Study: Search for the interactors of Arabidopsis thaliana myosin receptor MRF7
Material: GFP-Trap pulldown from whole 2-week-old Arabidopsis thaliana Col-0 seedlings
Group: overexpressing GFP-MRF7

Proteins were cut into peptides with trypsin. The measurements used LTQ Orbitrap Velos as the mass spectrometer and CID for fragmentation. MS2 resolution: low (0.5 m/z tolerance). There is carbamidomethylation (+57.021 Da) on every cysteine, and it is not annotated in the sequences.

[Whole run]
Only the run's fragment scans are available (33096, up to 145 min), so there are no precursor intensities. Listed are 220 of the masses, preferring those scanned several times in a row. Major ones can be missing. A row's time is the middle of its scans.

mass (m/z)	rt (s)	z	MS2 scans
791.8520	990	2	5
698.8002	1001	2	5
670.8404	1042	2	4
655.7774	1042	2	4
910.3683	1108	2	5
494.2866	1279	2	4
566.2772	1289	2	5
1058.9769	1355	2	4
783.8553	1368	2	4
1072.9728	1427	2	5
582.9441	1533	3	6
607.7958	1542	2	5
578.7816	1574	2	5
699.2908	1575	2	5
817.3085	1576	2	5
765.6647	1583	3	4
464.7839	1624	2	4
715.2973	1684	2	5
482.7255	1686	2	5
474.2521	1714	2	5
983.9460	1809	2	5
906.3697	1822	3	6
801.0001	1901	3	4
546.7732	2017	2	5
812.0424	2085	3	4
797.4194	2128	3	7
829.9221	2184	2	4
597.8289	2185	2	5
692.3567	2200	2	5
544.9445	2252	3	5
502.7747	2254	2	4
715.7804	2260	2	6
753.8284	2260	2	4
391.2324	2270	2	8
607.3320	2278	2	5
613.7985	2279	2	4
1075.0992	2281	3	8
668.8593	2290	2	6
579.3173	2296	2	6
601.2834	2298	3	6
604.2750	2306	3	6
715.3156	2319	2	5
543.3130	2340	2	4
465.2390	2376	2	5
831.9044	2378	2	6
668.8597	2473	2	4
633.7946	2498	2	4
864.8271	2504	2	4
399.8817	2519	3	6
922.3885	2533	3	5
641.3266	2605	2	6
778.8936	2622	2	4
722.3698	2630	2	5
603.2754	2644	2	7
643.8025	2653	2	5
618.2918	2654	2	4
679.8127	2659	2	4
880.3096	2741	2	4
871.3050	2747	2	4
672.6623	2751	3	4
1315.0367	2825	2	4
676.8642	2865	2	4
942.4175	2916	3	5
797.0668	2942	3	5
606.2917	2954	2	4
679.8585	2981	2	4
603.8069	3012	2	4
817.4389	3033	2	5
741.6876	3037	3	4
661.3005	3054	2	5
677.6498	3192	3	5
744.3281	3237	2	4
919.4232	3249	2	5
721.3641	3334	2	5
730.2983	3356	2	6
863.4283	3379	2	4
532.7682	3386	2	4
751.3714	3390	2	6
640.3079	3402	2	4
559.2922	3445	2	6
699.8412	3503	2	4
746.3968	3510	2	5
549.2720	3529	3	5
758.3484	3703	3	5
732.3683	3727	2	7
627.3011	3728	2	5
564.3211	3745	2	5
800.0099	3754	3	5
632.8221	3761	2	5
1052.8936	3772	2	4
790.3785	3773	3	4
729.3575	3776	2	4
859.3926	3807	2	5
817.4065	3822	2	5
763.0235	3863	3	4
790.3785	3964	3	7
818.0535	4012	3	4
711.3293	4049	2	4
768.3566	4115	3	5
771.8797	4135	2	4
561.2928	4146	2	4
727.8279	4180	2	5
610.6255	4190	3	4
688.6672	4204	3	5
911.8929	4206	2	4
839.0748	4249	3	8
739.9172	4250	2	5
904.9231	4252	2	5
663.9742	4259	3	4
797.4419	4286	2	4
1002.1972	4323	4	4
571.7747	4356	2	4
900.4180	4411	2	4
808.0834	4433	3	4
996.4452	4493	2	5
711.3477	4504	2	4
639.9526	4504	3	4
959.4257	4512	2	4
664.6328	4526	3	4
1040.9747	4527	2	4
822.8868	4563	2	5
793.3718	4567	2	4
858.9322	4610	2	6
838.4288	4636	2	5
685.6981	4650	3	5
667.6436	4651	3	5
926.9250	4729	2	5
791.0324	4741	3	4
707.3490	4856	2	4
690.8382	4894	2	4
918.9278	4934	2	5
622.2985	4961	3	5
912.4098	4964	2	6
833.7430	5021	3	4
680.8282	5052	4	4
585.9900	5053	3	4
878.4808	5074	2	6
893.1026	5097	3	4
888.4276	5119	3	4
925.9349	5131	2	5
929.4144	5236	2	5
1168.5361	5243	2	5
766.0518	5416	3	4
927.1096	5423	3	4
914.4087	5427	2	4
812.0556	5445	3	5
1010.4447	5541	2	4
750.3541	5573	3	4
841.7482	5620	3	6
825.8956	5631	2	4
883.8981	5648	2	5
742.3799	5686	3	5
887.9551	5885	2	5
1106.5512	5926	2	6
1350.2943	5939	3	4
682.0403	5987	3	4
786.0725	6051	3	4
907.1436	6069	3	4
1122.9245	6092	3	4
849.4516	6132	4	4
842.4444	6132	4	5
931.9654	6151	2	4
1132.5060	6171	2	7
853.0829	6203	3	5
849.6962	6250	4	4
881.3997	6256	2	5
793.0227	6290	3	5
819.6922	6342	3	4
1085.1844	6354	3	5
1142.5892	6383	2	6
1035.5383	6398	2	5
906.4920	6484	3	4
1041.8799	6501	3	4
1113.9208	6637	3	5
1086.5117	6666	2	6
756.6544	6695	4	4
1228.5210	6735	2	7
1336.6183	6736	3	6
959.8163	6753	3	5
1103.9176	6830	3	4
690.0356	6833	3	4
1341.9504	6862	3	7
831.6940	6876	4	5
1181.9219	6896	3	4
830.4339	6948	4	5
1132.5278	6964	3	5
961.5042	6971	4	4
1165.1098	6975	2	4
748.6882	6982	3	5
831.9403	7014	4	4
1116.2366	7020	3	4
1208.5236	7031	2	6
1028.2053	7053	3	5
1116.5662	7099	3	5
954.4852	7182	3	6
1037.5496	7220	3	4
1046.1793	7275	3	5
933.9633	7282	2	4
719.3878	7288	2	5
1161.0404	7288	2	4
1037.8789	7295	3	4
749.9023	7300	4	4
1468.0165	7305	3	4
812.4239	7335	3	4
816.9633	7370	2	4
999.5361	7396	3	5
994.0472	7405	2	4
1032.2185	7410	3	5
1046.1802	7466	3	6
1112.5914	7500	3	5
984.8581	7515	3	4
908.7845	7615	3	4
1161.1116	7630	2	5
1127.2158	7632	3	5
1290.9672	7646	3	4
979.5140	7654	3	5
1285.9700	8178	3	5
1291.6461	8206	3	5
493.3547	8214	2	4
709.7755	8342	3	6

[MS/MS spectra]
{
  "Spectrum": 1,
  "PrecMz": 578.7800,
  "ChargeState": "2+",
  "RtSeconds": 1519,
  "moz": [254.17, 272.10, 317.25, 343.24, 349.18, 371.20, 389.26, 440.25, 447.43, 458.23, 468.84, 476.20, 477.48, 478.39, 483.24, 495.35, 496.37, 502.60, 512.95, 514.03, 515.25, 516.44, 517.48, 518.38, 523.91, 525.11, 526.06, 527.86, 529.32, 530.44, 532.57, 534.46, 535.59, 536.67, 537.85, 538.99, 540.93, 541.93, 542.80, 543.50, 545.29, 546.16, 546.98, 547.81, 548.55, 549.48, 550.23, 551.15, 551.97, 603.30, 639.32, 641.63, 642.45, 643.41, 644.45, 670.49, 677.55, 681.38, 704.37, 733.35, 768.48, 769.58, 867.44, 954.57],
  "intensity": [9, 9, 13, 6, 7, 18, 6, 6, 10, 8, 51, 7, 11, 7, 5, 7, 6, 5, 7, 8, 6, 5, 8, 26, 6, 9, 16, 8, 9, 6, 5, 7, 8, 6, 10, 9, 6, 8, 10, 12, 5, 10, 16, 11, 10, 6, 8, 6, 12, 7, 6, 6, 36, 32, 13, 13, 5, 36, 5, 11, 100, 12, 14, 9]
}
Peak identities: 272.10 b3-H2O, 343.24 y4-NH3, 371.20 b4-H2O, 389.26 b4, 447.43 y5, 458.23 b5-H2O, 468.84 y10-H2O^2, 476.20 b5, 518.38 y6, 639.32 b6, 681.38 y7, 768.48 y8, 769.58 y8 iso1, 867.44 y9, 954.57 y10
Best hit: DSSVSYASAAAK
Est. probability: 99%

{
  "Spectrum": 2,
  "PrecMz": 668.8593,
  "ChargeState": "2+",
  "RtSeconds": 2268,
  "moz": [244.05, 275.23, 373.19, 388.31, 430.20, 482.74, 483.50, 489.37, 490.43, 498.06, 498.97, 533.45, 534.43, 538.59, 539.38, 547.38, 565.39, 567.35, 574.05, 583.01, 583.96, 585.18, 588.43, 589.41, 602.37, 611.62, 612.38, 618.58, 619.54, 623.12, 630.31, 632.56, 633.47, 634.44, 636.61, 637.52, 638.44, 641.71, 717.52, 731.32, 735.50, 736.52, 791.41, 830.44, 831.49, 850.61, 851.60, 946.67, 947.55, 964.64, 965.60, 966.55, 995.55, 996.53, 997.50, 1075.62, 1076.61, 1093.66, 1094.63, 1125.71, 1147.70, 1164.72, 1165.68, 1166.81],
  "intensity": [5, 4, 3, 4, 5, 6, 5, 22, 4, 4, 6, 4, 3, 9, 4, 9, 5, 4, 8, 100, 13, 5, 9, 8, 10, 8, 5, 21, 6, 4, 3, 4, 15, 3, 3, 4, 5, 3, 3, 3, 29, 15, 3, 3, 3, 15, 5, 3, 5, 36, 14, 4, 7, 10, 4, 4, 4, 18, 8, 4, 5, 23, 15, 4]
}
Peak identities: 275.23 y2, 373.19 b4, 388.31 y3, 489.37 y4, 490.43 y4 iso1, 538.59 y9-H2O^2, 547.38 y9^2, 583.01 y10^2, 588.43 y5, 602.37 b6, 618.58 y11^2, 717.52 y6-H2O, 731.32 b7-H2O, 735.50 y6, 736.52 y6 iso1, 830.44 b8-H2O, 850.61 y7, 851.60 y7 iso1, 946.67 y8-H2O, 947.55 y8-NH3, 964.64 y8, 965.60 y8 iso1, 1075.62 y9-H2O, 1093.66 y9, 1094.63 y9 iso1, 1147.70 y10-NH3, 1164.72 y10, 1165.68 y10 iso1
Best hit: TAAENDFVTLKK
Est. probability: 99%

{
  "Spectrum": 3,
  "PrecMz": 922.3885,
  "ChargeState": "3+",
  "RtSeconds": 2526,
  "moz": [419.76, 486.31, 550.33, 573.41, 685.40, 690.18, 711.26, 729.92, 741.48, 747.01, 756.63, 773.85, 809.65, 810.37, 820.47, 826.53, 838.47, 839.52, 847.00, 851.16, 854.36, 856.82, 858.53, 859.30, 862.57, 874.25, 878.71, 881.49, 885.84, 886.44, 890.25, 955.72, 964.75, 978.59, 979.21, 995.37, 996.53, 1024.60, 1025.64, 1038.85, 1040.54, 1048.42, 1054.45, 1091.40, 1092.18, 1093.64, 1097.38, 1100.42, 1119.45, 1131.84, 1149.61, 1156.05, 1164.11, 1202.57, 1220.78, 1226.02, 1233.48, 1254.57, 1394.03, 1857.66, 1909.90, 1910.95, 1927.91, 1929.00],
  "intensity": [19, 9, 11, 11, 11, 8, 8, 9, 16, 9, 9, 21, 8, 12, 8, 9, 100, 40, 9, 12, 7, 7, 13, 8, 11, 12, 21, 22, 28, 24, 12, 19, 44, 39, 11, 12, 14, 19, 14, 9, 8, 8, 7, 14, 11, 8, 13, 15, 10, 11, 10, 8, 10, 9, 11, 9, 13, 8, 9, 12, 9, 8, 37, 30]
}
Peak identities: 419.76 y10^2, 486.31 y6, 550.33 b5-NH3, 573.41 y7, 729.92 y16^2, 741.48 y9, 756.63 b17^2, 810.37 b8, 820.47 y10-H2O, 838.47 y10, 839.52 y10 iso1, 862.57 b19-H2O^2, 881.49 b9, 885.84 y20^2, 955.72 b21-H2O^2, 964.75 b21^2, 978.59 y23^2, 995.37 b11, 1024.60 y12, 1025.64 y12 iso1, 1097.38 b24^2, 1100.42 y26^2, 1149.61 b13, 1164.11 y28^2, 1202.57 b14-H2O, 1220.78 b14, 1233.48 b28^2, 1254.57 y14, 1927.91 b21, 1929.00 b21 iso1
Best hit: M(+15.99)YQGAGGEAGGPGASGM(+15.99)DDDAPPASGGAGPK
Est. probability: 99%

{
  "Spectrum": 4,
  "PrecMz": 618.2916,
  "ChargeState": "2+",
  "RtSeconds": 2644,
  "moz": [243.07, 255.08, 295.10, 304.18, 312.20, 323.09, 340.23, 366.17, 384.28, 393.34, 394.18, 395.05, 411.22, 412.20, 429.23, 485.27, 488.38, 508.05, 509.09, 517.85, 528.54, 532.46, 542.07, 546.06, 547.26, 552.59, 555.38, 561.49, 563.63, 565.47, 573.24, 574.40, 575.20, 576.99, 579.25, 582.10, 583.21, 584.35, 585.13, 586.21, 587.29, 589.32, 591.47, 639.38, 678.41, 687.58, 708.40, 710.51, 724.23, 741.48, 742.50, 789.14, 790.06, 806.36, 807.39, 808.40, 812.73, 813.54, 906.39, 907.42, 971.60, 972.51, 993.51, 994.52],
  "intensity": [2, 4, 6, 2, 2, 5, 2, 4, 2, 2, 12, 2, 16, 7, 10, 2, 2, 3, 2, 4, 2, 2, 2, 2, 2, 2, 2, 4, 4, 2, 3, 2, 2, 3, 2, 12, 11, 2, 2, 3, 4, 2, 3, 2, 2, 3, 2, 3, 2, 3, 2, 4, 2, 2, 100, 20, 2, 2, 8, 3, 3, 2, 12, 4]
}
Peak identities: 243.07 b3, 312.20 b4-H2O, 411.22 b5-H2O, 429.23 b5, 579.25 b7-H2O, 639.38 y5, 807.39 y7, 808.40 y7 iso1, 906.39 y8, 907.42 y8 iso1, 993.51 y9, 994.52 y9 iso1
Best hit: GNASVPAMEMTK
Est. probability: 99%

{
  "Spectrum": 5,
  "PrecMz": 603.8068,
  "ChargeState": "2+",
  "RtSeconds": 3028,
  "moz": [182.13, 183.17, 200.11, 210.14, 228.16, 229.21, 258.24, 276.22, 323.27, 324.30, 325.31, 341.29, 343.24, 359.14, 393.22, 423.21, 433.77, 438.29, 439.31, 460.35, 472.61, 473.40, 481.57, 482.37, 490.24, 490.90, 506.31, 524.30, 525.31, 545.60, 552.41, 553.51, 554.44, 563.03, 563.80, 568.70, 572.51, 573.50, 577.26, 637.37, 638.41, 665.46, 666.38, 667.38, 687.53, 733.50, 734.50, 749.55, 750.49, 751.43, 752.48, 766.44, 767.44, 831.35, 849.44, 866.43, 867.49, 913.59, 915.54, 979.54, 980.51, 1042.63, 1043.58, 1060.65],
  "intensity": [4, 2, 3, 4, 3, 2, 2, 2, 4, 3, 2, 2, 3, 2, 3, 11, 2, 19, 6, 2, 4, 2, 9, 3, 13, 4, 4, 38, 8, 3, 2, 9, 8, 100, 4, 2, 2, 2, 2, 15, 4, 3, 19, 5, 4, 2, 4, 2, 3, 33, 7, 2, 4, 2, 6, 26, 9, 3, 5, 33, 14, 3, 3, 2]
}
Peak identities: 200.11 a2, 210.14 b2-H2O, 228.16 b2, 258.24 y2-H2O, 276.22 y2, 323.27 b3-H2O, 341.29 b3, 423.21 y3, 438.29 b4-H2O, 481.57 y8-H2O^2, 490.24 y8^2, 506.31 y4-H2O, 524.30 y4, 525.31 y4 iso1, 552.41 b5-H2O, 637.37 y5, 638.41 y5 iso1, 665.46 b6-H2O, 666.38 b6-NH3, 667.38 b6-NH3 iso1, 751.43 y6, 752.48 y6 iso1, 766.44 b7-H2O, 767.44 b7-NH3, 849.44 y7-NH3, 866.43 y7, 867.49 y7 iso1, 913.59 b8-H2O, 979.54 y8, 980.51 y8 iso1, 1042.63 b9-H2O
Best hit: QVLDNLTM(+15.99)EK
Est. probability: 99%

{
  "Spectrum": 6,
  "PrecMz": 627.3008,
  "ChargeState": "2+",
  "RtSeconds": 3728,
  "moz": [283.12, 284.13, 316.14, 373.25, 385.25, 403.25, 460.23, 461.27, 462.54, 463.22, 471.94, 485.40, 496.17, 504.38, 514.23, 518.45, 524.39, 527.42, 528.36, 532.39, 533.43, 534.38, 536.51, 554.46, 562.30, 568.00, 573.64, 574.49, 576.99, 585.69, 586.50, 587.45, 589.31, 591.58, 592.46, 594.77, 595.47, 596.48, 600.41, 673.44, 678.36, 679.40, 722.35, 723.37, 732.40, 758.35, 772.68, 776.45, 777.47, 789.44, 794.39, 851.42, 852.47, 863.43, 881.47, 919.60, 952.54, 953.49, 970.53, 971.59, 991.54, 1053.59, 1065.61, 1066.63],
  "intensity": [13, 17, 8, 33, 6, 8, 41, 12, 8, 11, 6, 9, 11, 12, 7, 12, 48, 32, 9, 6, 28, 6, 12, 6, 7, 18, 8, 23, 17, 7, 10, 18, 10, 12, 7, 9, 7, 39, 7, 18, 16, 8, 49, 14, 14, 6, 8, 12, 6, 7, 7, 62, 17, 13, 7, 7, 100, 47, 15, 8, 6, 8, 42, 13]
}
Peak identities: 284.13 b3-H2O, 373.25 y3, 385.25 b4-H2O, 403.25 b4, 460.23 y4, 461.27 y4 iso1, 514.23 b5-H2O, 524.39 y9-H2O^2, 532.39 b5, 533.43 y9^2, 576.99 y10^2, 589.31 y5-H2O, 722.35 y6, 723.37 y6 iso1, 776.45 b7-H2O, 777.47 b7-H2O iso1, 794.39 b7, 851.42 y7, 852.47 y7 iso1, 863.43 b8-H2O, 881.47 b8, 952.54 y8, 953.49 y8 iso1, 1065.61 y9, 1066.63 y9 iso1
Best hit: TSLTEDFSPEK
Est. probability: 99%

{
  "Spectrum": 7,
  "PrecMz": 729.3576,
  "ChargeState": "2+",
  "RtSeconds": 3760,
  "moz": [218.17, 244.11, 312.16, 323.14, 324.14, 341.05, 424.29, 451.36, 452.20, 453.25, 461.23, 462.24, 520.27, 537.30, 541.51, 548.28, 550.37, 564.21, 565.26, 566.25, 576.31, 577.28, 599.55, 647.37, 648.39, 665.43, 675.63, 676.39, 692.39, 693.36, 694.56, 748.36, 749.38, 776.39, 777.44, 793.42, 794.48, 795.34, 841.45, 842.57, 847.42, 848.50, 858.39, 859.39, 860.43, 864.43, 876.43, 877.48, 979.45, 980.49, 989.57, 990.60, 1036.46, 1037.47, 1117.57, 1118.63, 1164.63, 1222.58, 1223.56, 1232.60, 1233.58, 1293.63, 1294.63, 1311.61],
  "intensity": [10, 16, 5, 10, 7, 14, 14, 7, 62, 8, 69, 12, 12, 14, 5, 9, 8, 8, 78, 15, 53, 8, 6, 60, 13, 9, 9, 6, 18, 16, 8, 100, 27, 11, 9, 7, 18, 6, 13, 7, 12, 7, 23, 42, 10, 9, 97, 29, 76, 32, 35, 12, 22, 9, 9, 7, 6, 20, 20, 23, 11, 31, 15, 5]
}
Peak identities: 218.17 y2, 323.14 b3-H2O, 341.05 b3, 451.36 b4-H2O, 452.20 b4-NH3, 453.25 b4-NH3 iso1, 461.23 y4, 462.24 y4 iso1, 564.21 b5-H2O, 565.26 b5-NH3, 566.25 b5-NH3 iso1, 576.31 y5, 577.28 y5 iso1, 647.37 y6, 648.39 y6 iso1, 665.43 y12^2, 692.39 b6-H2O, 748.36 y7, 749.38 y7 iso1, 793.42 b7-H2O, 858.39 y8-H2O, 859.39 y8-NH3, 860.43 y8-NH3 iso1, 864.43 b8-H2O, 876.43 y8, 877.48 y8 iso1, 979.45 b9-H2O, 980.49 b9-H2O iso1, 989.57 y9, 990.60 y9 iso1, 1036.46 b10-H2O, 1117.57 y10, 1118.63 y10 iso1, 1222.58 b11-H2O, 1223.56 b11-NH3, 1232.60 y11, 1233.58 y11 iso1, 1293.63 b12-H2O
Best hit: QPDQLQTADGWAK
Est. probability: 99%

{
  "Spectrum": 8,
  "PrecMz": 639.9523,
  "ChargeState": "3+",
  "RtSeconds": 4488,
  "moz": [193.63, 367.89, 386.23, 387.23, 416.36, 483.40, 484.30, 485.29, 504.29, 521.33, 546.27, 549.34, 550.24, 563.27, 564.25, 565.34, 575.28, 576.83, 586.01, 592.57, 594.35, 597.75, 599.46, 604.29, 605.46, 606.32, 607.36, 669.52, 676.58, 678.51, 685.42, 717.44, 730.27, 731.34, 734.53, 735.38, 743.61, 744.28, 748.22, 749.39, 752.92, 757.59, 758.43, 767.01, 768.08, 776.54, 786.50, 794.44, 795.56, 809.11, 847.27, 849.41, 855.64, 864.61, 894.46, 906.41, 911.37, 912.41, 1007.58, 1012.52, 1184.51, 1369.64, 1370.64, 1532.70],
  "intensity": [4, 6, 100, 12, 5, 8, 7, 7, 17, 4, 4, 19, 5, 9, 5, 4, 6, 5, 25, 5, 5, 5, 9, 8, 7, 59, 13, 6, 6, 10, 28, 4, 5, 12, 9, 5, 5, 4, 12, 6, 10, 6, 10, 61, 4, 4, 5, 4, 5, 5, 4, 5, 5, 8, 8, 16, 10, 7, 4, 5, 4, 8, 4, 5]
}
Peak identities: 193.63 y4^2, 367.89 y7^2, 386.23 y4, 387.23 y4 iso1, 504.29 y10^2, 546.27 b5-NH3, 549.34 y5, 550.24 y5 iso1, 563.27 b5, 576.83 y11-H2O^2, 586.01 y11^2, 606.32 y6, 607.36 y6 iso1, 678.51 y13^2, 685.42 b13^2, 717.44 y7-NH3, 730.27 b7-H2O, 731.34 b7-NH3, 734.53 y7, 735.38 y7 iso1, 748.22 b7, 749.39 b7 iso1, 767.01 b14^2, 809.11 y15^2, 849.41 y8, 864.61 y16-H2O^2, 894.46 b8-NH3, 906.41 y9, 911.37 b8, 912.41 b8 iso1, 1007.58 y10, 1012.52 b9, 1184.51 b11, 1369.64 b13, 1370.64 b13 iso1, 1532.70 b14
Best hit: TAENFANYTGDQGYPGGR
Est. probability: 99%

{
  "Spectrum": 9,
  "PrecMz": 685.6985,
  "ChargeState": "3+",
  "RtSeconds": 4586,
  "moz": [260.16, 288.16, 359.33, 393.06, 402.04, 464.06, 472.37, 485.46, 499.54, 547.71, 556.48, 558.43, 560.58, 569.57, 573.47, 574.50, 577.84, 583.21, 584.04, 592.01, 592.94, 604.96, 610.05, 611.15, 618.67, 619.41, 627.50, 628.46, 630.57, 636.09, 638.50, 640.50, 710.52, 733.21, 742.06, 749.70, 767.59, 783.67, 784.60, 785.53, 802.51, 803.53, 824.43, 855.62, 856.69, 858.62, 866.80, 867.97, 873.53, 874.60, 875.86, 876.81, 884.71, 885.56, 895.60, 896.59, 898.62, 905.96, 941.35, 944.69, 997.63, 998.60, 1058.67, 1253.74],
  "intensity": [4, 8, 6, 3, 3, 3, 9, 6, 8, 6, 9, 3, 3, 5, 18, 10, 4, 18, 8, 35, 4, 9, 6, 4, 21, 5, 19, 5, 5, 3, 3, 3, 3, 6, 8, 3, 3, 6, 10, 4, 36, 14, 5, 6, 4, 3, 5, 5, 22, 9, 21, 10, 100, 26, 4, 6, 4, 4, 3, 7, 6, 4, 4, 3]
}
Peak identities: 260.16 a2, 288.16 b2, 359.33 y3, 472.37 y4, 499.54 b9^2, 556.48 b10^2, 558.43 b5, 573.47 y5, 583.21 b11-H2O^2 or b11-NH3^2, 592.01 b11^2, 618.67 b12-H2O^2 or b12-NH3^2, 627.50 b12^2 or y12-H2O^2, 742.06 b14^2, 784.60 y7-H2O or b7, 802.51 y7, 803.53 y7 iso1, 855.62 y8-H2O, 856.69 y8-H2O iso1, 873.53 y8, 874.60 y8 iso1, 875.86 y17-H2O^2 or y17-NH3^2, 884.71 y17^2, 944.69 y9, 997.63 b9, 998.60 b9 iso1, 1058.67 y10
Best hit: TWGGRPENVNAAQTTLLAR
Est. probability: 99%

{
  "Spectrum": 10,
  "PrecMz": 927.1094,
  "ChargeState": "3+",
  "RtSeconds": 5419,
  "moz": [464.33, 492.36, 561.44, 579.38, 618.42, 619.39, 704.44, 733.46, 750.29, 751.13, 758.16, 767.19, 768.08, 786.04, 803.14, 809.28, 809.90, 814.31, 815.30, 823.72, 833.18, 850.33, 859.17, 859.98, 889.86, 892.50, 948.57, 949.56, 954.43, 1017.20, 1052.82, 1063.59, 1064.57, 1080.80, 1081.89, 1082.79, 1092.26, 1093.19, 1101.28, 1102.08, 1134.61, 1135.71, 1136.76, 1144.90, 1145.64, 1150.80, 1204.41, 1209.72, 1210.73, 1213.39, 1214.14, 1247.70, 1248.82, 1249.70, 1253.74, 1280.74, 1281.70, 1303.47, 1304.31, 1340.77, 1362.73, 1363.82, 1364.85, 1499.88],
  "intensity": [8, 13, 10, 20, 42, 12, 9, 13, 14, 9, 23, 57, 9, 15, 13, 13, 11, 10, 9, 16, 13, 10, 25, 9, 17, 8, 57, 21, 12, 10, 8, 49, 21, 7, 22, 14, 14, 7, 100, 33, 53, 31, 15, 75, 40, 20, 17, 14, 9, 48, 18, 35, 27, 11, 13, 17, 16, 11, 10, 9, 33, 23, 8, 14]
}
Peak identities: 464.33 a5, 492.36 b5, 561.44 y5, 579.38 b6, 618.42 y6, 619.39 y6 iso1, 733.46 y7, 750.29 y14^2, 767.19 b14^2, 786.04 y15^2, 823.72 b15^2, 859.17 b16^2, 889.86 y25^3, 948.57 y9, 949.56 y9 iso1, 1017.20 y18^2, 1052.82 y19^2, 1063.59 y10, 1064.57 y10 iso1, 1080.80 b10, 1081.89 b20^2, 1092.26 y20-H2O^2, 1101.28 y20^2, 1134.61 y11, 1135.71 y11 iso1, 1144.90 y21^2, 1145.64 b22^2, 1209.72 b11, 1210.73 b11 iso1, 1213.39 y22^2, 1247.70 y12, 1280.74 b12, 1281.70 b12 iso1, 1303.47 b25^2, 1362.73 y13, 1363.82 y13 iso1, 1499.88 y14
Best hit: IGIAHSPAWFEAHDLADSQDGASIDR
Est. probability: 99%

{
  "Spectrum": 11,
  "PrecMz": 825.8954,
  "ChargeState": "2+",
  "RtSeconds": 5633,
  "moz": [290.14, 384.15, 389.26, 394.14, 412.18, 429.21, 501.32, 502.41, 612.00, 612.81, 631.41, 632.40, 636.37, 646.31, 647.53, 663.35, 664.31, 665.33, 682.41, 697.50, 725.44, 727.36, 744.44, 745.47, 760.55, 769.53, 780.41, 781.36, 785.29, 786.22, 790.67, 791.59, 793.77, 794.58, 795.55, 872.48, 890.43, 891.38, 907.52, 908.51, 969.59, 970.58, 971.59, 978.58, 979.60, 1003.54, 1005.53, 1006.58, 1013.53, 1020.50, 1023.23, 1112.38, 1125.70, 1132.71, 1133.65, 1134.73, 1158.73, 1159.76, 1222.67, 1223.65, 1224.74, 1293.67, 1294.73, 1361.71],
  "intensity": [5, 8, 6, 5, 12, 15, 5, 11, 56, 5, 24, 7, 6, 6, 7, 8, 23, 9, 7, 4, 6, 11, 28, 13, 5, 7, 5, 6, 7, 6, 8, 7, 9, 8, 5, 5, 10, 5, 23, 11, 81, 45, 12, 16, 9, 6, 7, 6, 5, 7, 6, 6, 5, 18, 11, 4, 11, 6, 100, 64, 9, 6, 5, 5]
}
Peak identities: 290.14 y2, 389.26 b4, 631.41 y5, 697.50 y11^2, 872.48 y7, 1003.54 b9-NH3, 1020.50 b9, 1361.71 b12
Best hit: EAGMQDM(+15.99)LKIVEDR
Est. probability: 60%
Alternative assignments: EAGMQDM(+15.99)KLIVEDR, 10%; EAGM(+15.99)QDMLKIVEDR, 10%; anything else, 20%

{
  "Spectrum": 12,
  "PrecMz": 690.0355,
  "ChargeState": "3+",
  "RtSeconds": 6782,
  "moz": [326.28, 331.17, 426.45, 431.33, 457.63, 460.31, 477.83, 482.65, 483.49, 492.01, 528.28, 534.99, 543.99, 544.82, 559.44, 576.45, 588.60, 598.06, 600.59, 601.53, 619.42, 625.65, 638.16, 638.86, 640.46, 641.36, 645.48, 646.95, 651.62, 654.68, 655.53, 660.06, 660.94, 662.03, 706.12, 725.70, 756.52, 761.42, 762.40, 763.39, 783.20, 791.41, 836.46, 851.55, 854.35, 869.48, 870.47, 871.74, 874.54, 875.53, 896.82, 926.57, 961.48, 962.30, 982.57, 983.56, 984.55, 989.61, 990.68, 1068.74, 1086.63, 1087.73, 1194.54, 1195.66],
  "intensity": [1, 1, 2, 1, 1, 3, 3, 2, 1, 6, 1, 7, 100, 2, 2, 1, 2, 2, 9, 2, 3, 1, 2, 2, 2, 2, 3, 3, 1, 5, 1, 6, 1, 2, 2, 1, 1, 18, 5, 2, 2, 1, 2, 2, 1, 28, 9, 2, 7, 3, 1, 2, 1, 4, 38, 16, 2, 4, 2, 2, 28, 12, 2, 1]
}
Peak identities: 460.31 y4, 492.01 b8^2, 543.99 y10^2, 559.44 y5, 598.06 b10^2, 600.59 y11^2, 619.42 b5, 645.48 b11-H2O^2, 761.42 y7, 762.40 y7 iso1, 851.55 b7-H2O, 869.48 b7 or b15^2, 874.54 y8, 875.53 y8 iso1, 982.57 b8, 983.56 b8 iso1, 989.61 y9, 990.68 y9 iso1, 1086.63 y10, 1087.73 y10 iso1, 1194.54 b10, 1195.66 b10 iso1
Best hit: KFETLSYLPDLSDVELAK
Est. probability: 99%

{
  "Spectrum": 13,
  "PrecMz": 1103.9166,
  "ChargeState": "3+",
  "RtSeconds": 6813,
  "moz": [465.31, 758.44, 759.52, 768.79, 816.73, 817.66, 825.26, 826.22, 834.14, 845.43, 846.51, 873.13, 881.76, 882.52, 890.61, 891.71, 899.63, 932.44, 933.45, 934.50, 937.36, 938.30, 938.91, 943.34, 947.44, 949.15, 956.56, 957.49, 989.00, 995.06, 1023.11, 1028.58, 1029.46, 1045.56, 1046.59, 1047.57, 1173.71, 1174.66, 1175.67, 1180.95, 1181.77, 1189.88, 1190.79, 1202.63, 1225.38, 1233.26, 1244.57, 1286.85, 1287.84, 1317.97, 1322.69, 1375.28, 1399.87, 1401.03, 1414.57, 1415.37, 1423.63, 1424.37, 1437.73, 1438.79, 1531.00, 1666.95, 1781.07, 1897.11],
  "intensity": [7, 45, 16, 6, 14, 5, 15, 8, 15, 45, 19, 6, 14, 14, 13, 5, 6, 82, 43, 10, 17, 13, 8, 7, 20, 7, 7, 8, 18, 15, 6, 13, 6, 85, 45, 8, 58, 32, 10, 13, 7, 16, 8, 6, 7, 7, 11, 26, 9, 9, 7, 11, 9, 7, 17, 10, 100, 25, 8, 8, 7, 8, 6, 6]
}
Peak identities: 465.31 b4, 758.44 y7, 759.52 y7 iso1, 834.14 b15^2, 845.43 y8, 846.51 y8 iso1, 890.61 b16^2, 932.44 y9, 933.45 y9 iso1, 937.36 b8 or y17^2, 947.44 b17-NH3^2 or b17-H2O^2, 949.15 y26^3, 1028.58 y10-NH3 or y28^3, 1045.56 y10, 1046.59 y10 iso1, 1173.71 y11, 1174.66 y11 iso1, 1189.88 b21^2, 1233.26 b22^2, 1244.57 y23^2, 1286.85 y12, 1287.84 y12 iso1, 1317.97 y24^2, 1322.69 b12, 1399.87 y13, 1401.03 y13 iso1, 1423.63 y26^2, 1437.73 b13, 1438.79 b13 iso1, 1531.00 y14
Best hit: IITHPNFNGNTLDNDIMLIKLSSPATLNSR
Est. probability: 99%

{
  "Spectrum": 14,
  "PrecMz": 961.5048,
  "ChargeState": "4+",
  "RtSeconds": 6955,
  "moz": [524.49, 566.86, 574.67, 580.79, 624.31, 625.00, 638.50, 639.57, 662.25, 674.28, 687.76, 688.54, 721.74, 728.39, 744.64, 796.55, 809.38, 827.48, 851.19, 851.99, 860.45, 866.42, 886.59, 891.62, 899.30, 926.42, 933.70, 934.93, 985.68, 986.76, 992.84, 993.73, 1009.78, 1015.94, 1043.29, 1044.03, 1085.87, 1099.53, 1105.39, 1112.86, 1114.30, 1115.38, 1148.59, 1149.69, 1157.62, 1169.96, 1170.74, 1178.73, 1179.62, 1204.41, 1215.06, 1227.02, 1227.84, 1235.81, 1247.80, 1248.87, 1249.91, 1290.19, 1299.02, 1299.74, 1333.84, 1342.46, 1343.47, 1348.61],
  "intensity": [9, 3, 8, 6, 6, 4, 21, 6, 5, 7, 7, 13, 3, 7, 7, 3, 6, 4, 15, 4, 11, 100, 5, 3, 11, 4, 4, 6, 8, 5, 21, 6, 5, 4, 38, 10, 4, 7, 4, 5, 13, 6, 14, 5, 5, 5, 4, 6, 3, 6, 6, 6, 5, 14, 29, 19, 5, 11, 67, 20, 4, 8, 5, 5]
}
Peak identities: 851.19 y16^2, 866.42 y25^3, 899.30 y26^3, 985.68 b10, 986.76 b10 iso1, 992.84 y19^2, 1043.29 y20^2, 1148.59 b11, 1149.69 b11 iso1, 1247.80 b12, 1248.87 b12 iso1, 1299.02 y25^2
Best hit: KGSITSIQAVYVPADDLTDPAPATTFAHLDATTVLSR
Est. probability: 90%

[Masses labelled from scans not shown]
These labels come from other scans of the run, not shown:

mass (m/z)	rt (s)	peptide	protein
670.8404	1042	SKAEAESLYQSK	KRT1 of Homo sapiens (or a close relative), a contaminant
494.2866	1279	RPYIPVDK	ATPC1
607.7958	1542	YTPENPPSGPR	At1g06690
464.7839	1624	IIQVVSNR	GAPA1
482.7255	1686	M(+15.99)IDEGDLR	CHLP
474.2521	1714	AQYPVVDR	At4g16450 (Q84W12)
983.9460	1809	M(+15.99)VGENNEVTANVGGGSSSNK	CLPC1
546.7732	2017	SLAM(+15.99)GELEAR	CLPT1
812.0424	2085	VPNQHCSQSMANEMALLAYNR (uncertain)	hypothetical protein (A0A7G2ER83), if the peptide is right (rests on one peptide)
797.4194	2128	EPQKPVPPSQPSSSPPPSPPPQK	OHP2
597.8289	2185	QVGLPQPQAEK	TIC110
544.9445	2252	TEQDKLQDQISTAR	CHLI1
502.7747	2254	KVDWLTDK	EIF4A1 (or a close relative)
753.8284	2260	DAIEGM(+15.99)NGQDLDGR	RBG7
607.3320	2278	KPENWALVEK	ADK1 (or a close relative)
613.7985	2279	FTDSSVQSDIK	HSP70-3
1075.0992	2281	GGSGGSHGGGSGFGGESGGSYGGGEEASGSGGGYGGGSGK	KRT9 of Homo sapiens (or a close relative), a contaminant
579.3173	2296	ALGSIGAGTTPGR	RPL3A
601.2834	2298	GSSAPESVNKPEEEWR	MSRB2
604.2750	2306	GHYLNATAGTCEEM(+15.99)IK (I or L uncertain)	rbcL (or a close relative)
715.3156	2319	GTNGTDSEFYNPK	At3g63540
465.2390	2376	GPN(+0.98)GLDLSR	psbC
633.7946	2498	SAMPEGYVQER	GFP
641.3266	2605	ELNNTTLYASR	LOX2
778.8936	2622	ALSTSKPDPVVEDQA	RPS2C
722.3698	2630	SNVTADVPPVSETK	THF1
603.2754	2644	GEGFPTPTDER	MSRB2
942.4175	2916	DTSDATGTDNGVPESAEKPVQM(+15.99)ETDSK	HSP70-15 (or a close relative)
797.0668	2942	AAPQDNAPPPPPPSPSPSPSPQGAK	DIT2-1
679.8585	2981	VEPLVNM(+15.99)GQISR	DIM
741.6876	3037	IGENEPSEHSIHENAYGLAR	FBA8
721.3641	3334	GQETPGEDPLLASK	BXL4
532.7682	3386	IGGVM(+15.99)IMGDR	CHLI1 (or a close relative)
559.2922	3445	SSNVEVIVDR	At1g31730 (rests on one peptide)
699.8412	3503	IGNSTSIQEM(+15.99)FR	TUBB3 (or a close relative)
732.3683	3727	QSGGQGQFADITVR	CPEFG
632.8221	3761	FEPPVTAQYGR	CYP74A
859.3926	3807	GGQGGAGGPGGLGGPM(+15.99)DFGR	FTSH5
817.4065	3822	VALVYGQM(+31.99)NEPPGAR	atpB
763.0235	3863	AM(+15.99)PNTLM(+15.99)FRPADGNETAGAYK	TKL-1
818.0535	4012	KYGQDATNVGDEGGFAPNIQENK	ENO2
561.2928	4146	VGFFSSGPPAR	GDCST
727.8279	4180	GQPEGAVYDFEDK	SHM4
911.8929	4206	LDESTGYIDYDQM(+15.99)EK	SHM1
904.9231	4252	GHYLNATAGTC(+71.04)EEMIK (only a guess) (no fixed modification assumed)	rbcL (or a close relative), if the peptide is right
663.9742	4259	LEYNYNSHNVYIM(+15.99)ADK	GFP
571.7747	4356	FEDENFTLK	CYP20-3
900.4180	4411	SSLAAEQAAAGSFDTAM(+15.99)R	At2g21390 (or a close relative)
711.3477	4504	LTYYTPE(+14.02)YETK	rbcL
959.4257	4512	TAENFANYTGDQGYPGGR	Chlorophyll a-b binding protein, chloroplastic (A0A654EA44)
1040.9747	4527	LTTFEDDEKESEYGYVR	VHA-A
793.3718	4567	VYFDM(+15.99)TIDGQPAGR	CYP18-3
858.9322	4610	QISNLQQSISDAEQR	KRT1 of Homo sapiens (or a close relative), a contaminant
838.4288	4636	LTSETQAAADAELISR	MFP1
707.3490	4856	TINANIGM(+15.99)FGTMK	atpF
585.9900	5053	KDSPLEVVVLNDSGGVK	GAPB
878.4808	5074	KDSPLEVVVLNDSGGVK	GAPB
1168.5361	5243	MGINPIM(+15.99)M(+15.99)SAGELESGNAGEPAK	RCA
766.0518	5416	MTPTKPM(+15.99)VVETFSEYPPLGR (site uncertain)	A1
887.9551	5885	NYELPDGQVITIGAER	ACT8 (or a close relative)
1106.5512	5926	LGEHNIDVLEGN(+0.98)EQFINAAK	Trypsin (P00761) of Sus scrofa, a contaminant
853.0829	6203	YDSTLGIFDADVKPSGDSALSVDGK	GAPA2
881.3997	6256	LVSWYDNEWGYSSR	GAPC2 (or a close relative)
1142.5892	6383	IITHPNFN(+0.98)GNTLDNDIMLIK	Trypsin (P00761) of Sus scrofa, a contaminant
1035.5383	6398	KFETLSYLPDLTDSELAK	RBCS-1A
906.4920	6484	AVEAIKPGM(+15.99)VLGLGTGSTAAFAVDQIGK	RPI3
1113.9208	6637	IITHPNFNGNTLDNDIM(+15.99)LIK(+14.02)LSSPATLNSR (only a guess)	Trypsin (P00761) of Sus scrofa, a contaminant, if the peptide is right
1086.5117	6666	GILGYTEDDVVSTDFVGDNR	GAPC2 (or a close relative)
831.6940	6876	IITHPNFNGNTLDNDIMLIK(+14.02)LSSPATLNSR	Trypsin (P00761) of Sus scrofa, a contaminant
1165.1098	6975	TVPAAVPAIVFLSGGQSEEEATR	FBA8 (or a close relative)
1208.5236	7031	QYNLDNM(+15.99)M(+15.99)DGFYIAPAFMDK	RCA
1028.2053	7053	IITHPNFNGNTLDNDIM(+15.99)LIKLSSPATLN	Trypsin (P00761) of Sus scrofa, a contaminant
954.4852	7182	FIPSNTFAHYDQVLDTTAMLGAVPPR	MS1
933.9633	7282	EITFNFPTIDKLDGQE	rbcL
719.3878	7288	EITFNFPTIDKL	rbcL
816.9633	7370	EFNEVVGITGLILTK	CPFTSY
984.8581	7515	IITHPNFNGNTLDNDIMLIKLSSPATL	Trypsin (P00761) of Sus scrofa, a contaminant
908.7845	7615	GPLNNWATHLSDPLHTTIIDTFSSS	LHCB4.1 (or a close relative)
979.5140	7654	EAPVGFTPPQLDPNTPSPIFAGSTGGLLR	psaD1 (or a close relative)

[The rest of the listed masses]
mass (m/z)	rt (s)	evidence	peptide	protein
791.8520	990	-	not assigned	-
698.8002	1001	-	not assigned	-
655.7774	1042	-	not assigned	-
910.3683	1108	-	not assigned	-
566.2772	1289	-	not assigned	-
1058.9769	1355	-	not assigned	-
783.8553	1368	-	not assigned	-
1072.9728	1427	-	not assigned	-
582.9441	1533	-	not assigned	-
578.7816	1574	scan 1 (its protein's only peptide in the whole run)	DSSVSYASAAAK	AmmeMemoRadiSam system protein B (Q9SIR5) (rests on one peptide)
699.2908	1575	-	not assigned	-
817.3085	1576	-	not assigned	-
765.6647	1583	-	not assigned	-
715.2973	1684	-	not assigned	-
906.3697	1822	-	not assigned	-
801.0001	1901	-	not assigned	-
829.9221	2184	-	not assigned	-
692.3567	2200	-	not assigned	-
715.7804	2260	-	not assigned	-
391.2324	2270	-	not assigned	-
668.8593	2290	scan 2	TAAENDFVTLKK	KRT2 of Homo sapiens (or a close relative), a contaminant
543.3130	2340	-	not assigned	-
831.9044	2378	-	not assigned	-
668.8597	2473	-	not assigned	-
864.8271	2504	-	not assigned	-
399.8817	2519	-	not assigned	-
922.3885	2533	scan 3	M(+15.99)YQGAGGEAGGPGASGM(+15.99)DDDAPPASGGAGPK	HSP70-1
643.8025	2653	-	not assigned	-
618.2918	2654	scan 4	GNASVPAMEMTK	MS1 (or a close relative)
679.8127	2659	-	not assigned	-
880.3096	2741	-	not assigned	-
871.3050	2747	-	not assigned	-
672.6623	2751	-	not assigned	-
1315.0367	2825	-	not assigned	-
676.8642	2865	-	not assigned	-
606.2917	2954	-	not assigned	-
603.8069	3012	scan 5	QVLDNLTM(+15.99)EK	KRT9 of Homo sapiens (or a close relative), a contaminant
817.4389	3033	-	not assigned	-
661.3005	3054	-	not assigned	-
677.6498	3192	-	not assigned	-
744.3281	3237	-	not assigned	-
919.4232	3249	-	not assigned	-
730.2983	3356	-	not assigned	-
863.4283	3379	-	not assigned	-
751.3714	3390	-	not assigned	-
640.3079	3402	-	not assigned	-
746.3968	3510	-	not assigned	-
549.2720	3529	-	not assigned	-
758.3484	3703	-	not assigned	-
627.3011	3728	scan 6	TSLTEDFSPEK	PTAC16
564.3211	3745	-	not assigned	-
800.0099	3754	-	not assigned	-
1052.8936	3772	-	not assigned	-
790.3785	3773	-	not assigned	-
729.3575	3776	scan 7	QPDQLQTADGWAK	PSAL
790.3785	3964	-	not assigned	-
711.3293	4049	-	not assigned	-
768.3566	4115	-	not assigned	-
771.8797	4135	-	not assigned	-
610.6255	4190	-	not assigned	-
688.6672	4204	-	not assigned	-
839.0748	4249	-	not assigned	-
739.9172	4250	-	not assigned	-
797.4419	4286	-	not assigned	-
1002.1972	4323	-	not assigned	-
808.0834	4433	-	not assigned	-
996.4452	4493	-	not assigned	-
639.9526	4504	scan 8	TAENFANYTGDQGYPGGR	Chlorophyll a-b binding protein, chloroplastic (A0A654EA44)
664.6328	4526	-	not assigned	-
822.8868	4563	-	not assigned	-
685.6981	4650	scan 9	TWGGRPENVNAAQTTLLAR	FBA2
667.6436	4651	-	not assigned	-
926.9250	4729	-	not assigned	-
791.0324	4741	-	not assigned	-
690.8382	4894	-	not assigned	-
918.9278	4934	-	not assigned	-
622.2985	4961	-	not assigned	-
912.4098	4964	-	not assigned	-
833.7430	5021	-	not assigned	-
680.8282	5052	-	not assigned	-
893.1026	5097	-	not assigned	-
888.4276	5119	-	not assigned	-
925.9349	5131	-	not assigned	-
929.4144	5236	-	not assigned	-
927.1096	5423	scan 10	IGIAHSPAWFEAHDLADSQDGASIDR	BGLU23
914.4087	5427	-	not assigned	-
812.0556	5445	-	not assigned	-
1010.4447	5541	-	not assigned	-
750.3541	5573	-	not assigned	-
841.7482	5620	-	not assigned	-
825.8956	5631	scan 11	EAGMQDM(+15.99)LKIVEDR (uncertain)	CYP38, if the peptide is right
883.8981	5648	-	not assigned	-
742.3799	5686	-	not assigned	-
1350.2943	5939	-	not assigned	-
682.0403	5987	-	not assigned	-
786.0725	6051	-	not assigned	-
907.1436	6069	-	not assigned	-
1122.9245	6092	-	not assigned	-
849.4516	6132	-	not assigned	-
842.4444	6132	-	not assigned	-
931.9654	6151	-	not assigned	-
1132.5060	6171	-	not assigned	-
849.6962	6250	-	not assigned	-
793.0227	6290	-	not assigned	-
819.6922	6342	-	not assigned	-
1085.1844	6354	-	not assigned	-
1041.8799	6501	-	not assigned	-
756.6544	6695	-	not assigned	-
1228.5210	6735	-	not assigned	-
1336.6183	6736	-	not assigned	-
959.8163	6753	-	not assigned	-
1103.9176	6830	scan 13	IITHPNFNGNTLDNDIMLIKLSSPATLNSR	Trypsin (P00761) of Sus scrofa, a contaminant
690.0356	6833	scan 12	KFETLSYLPDLSDVELAK	RBCS-2B (or a close relative)
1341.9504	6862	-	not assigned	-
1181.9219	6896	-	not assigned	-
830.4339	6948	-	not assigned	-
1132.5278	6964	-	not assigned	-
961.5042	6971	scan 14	KGSITSIQAVYVPADDLTDPAPATTFAHLDATTVLSR	atpB
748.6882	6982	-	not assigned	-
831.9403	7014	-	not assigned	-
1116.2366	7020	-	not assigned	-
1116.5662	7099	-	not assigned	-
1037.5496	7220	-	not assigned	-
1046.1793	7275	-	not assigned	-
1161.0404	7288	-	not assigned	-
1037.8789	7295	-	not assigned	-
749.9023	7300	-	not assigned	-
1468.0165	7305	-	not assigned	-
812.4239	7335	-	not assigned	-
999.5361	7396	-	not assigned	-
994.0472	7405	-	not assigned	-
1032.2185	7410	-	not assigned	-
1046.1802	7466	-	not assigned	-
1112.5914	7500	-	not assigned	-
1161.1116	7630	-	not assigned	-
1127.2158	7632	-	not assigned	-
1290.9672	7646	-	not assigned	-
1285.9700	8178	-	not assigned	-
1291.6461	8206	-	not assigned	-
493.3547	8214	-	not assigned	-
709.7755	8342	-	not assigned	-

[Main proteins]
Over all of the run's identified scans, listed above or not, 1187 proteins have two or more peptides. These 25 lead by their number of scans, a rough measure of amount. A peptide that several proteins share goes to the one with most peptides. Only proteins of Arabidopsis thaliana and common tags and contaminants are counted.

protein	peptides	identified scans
Trypsin (P00761, Sus scrofa), a common contaminant	47	460
Ribulose bisphosphate carboxylase large chain (rbcL, O03042)	54	312
Keratin, type II cytoskeletal 1 (KRT1, P04264, Homo sapiens), a common contaminant	50	234
ATP synthase subunit beta, chloroplastic (atpB, P19366)	41	233
Keratin, type I cytoskeletal 9 (KRT9, P35527, Homo sapiens), a common contaminant	47	176
Ribulose bisphosphate carboxylase/oxygenase activase, chloroplastic (RCA, P10896)	41	176
Keratin, type I cytoskeletal 10 (KRT10, P13645, Homo sapiens), a common contaminant	43	142
Keratin, type II cytoskeletal 2 epidermal (KRT2, P35908, Homo sapiens), a common contaminant	39	115
ATP synthase subunit alpha, chloroplastic (atpA, P56757)	25	87
Glyceraldehyde-3-phosphate dehydrogenase GAPC2, cytosolic (GAPC2, Q9FX54)	26	86
Transketolase-1, chloroplastic (TKL-1, Q8RWV0)	34	85
Keratin, type I cytoskeletal 16 (KRT16, P08779, Homo sapiens), a common contaminant	35	83
Ribulose bisphosphate carboxylase small subunit 2B, chloroplastic (RBCS-2B, P10797) (or a close relative)	19	83
Subtilisin-like protease SBT1.7 (SBT1.7, O65351)	26	75
Subtilisin-like protease SBT1.4 (SBT1.4, Q9LVJ1)	22	75
Phosphoglycerate kinase 1, chloroplastic (PGK1, Q9LD57)	25	71
Elongation factor 1-alpha 1 (A1, P0DH99)	21	70
Beta carbonic anhydrase 2, chloroplastic (BCA2, P42737)	20	68
GTD-binding domain-containing protein (At2g24140, A0A1P8AZT2)	22	67
5-methyltetrahydropteroyltriglutamate--homocysteine methyltransferase 1 (MS1, O50008)	31	64
Chaperone protein ClpC1, chloroplastic (CLPC1, Q9FI56)	35	63
Bifunctional enolase 2/transcriptional activator (ENO2, P25696)	25	63
Cytochrome f (petA, P56771)	24	62
Glyceraldehyde-3-phosphate dehydrogenase GAPA1, chloroplastic (GAPA1, P25856)	22	62
Fructose-bisphosphate aldolase 2, chloroplastic (FBA2, Q944G9)	18	62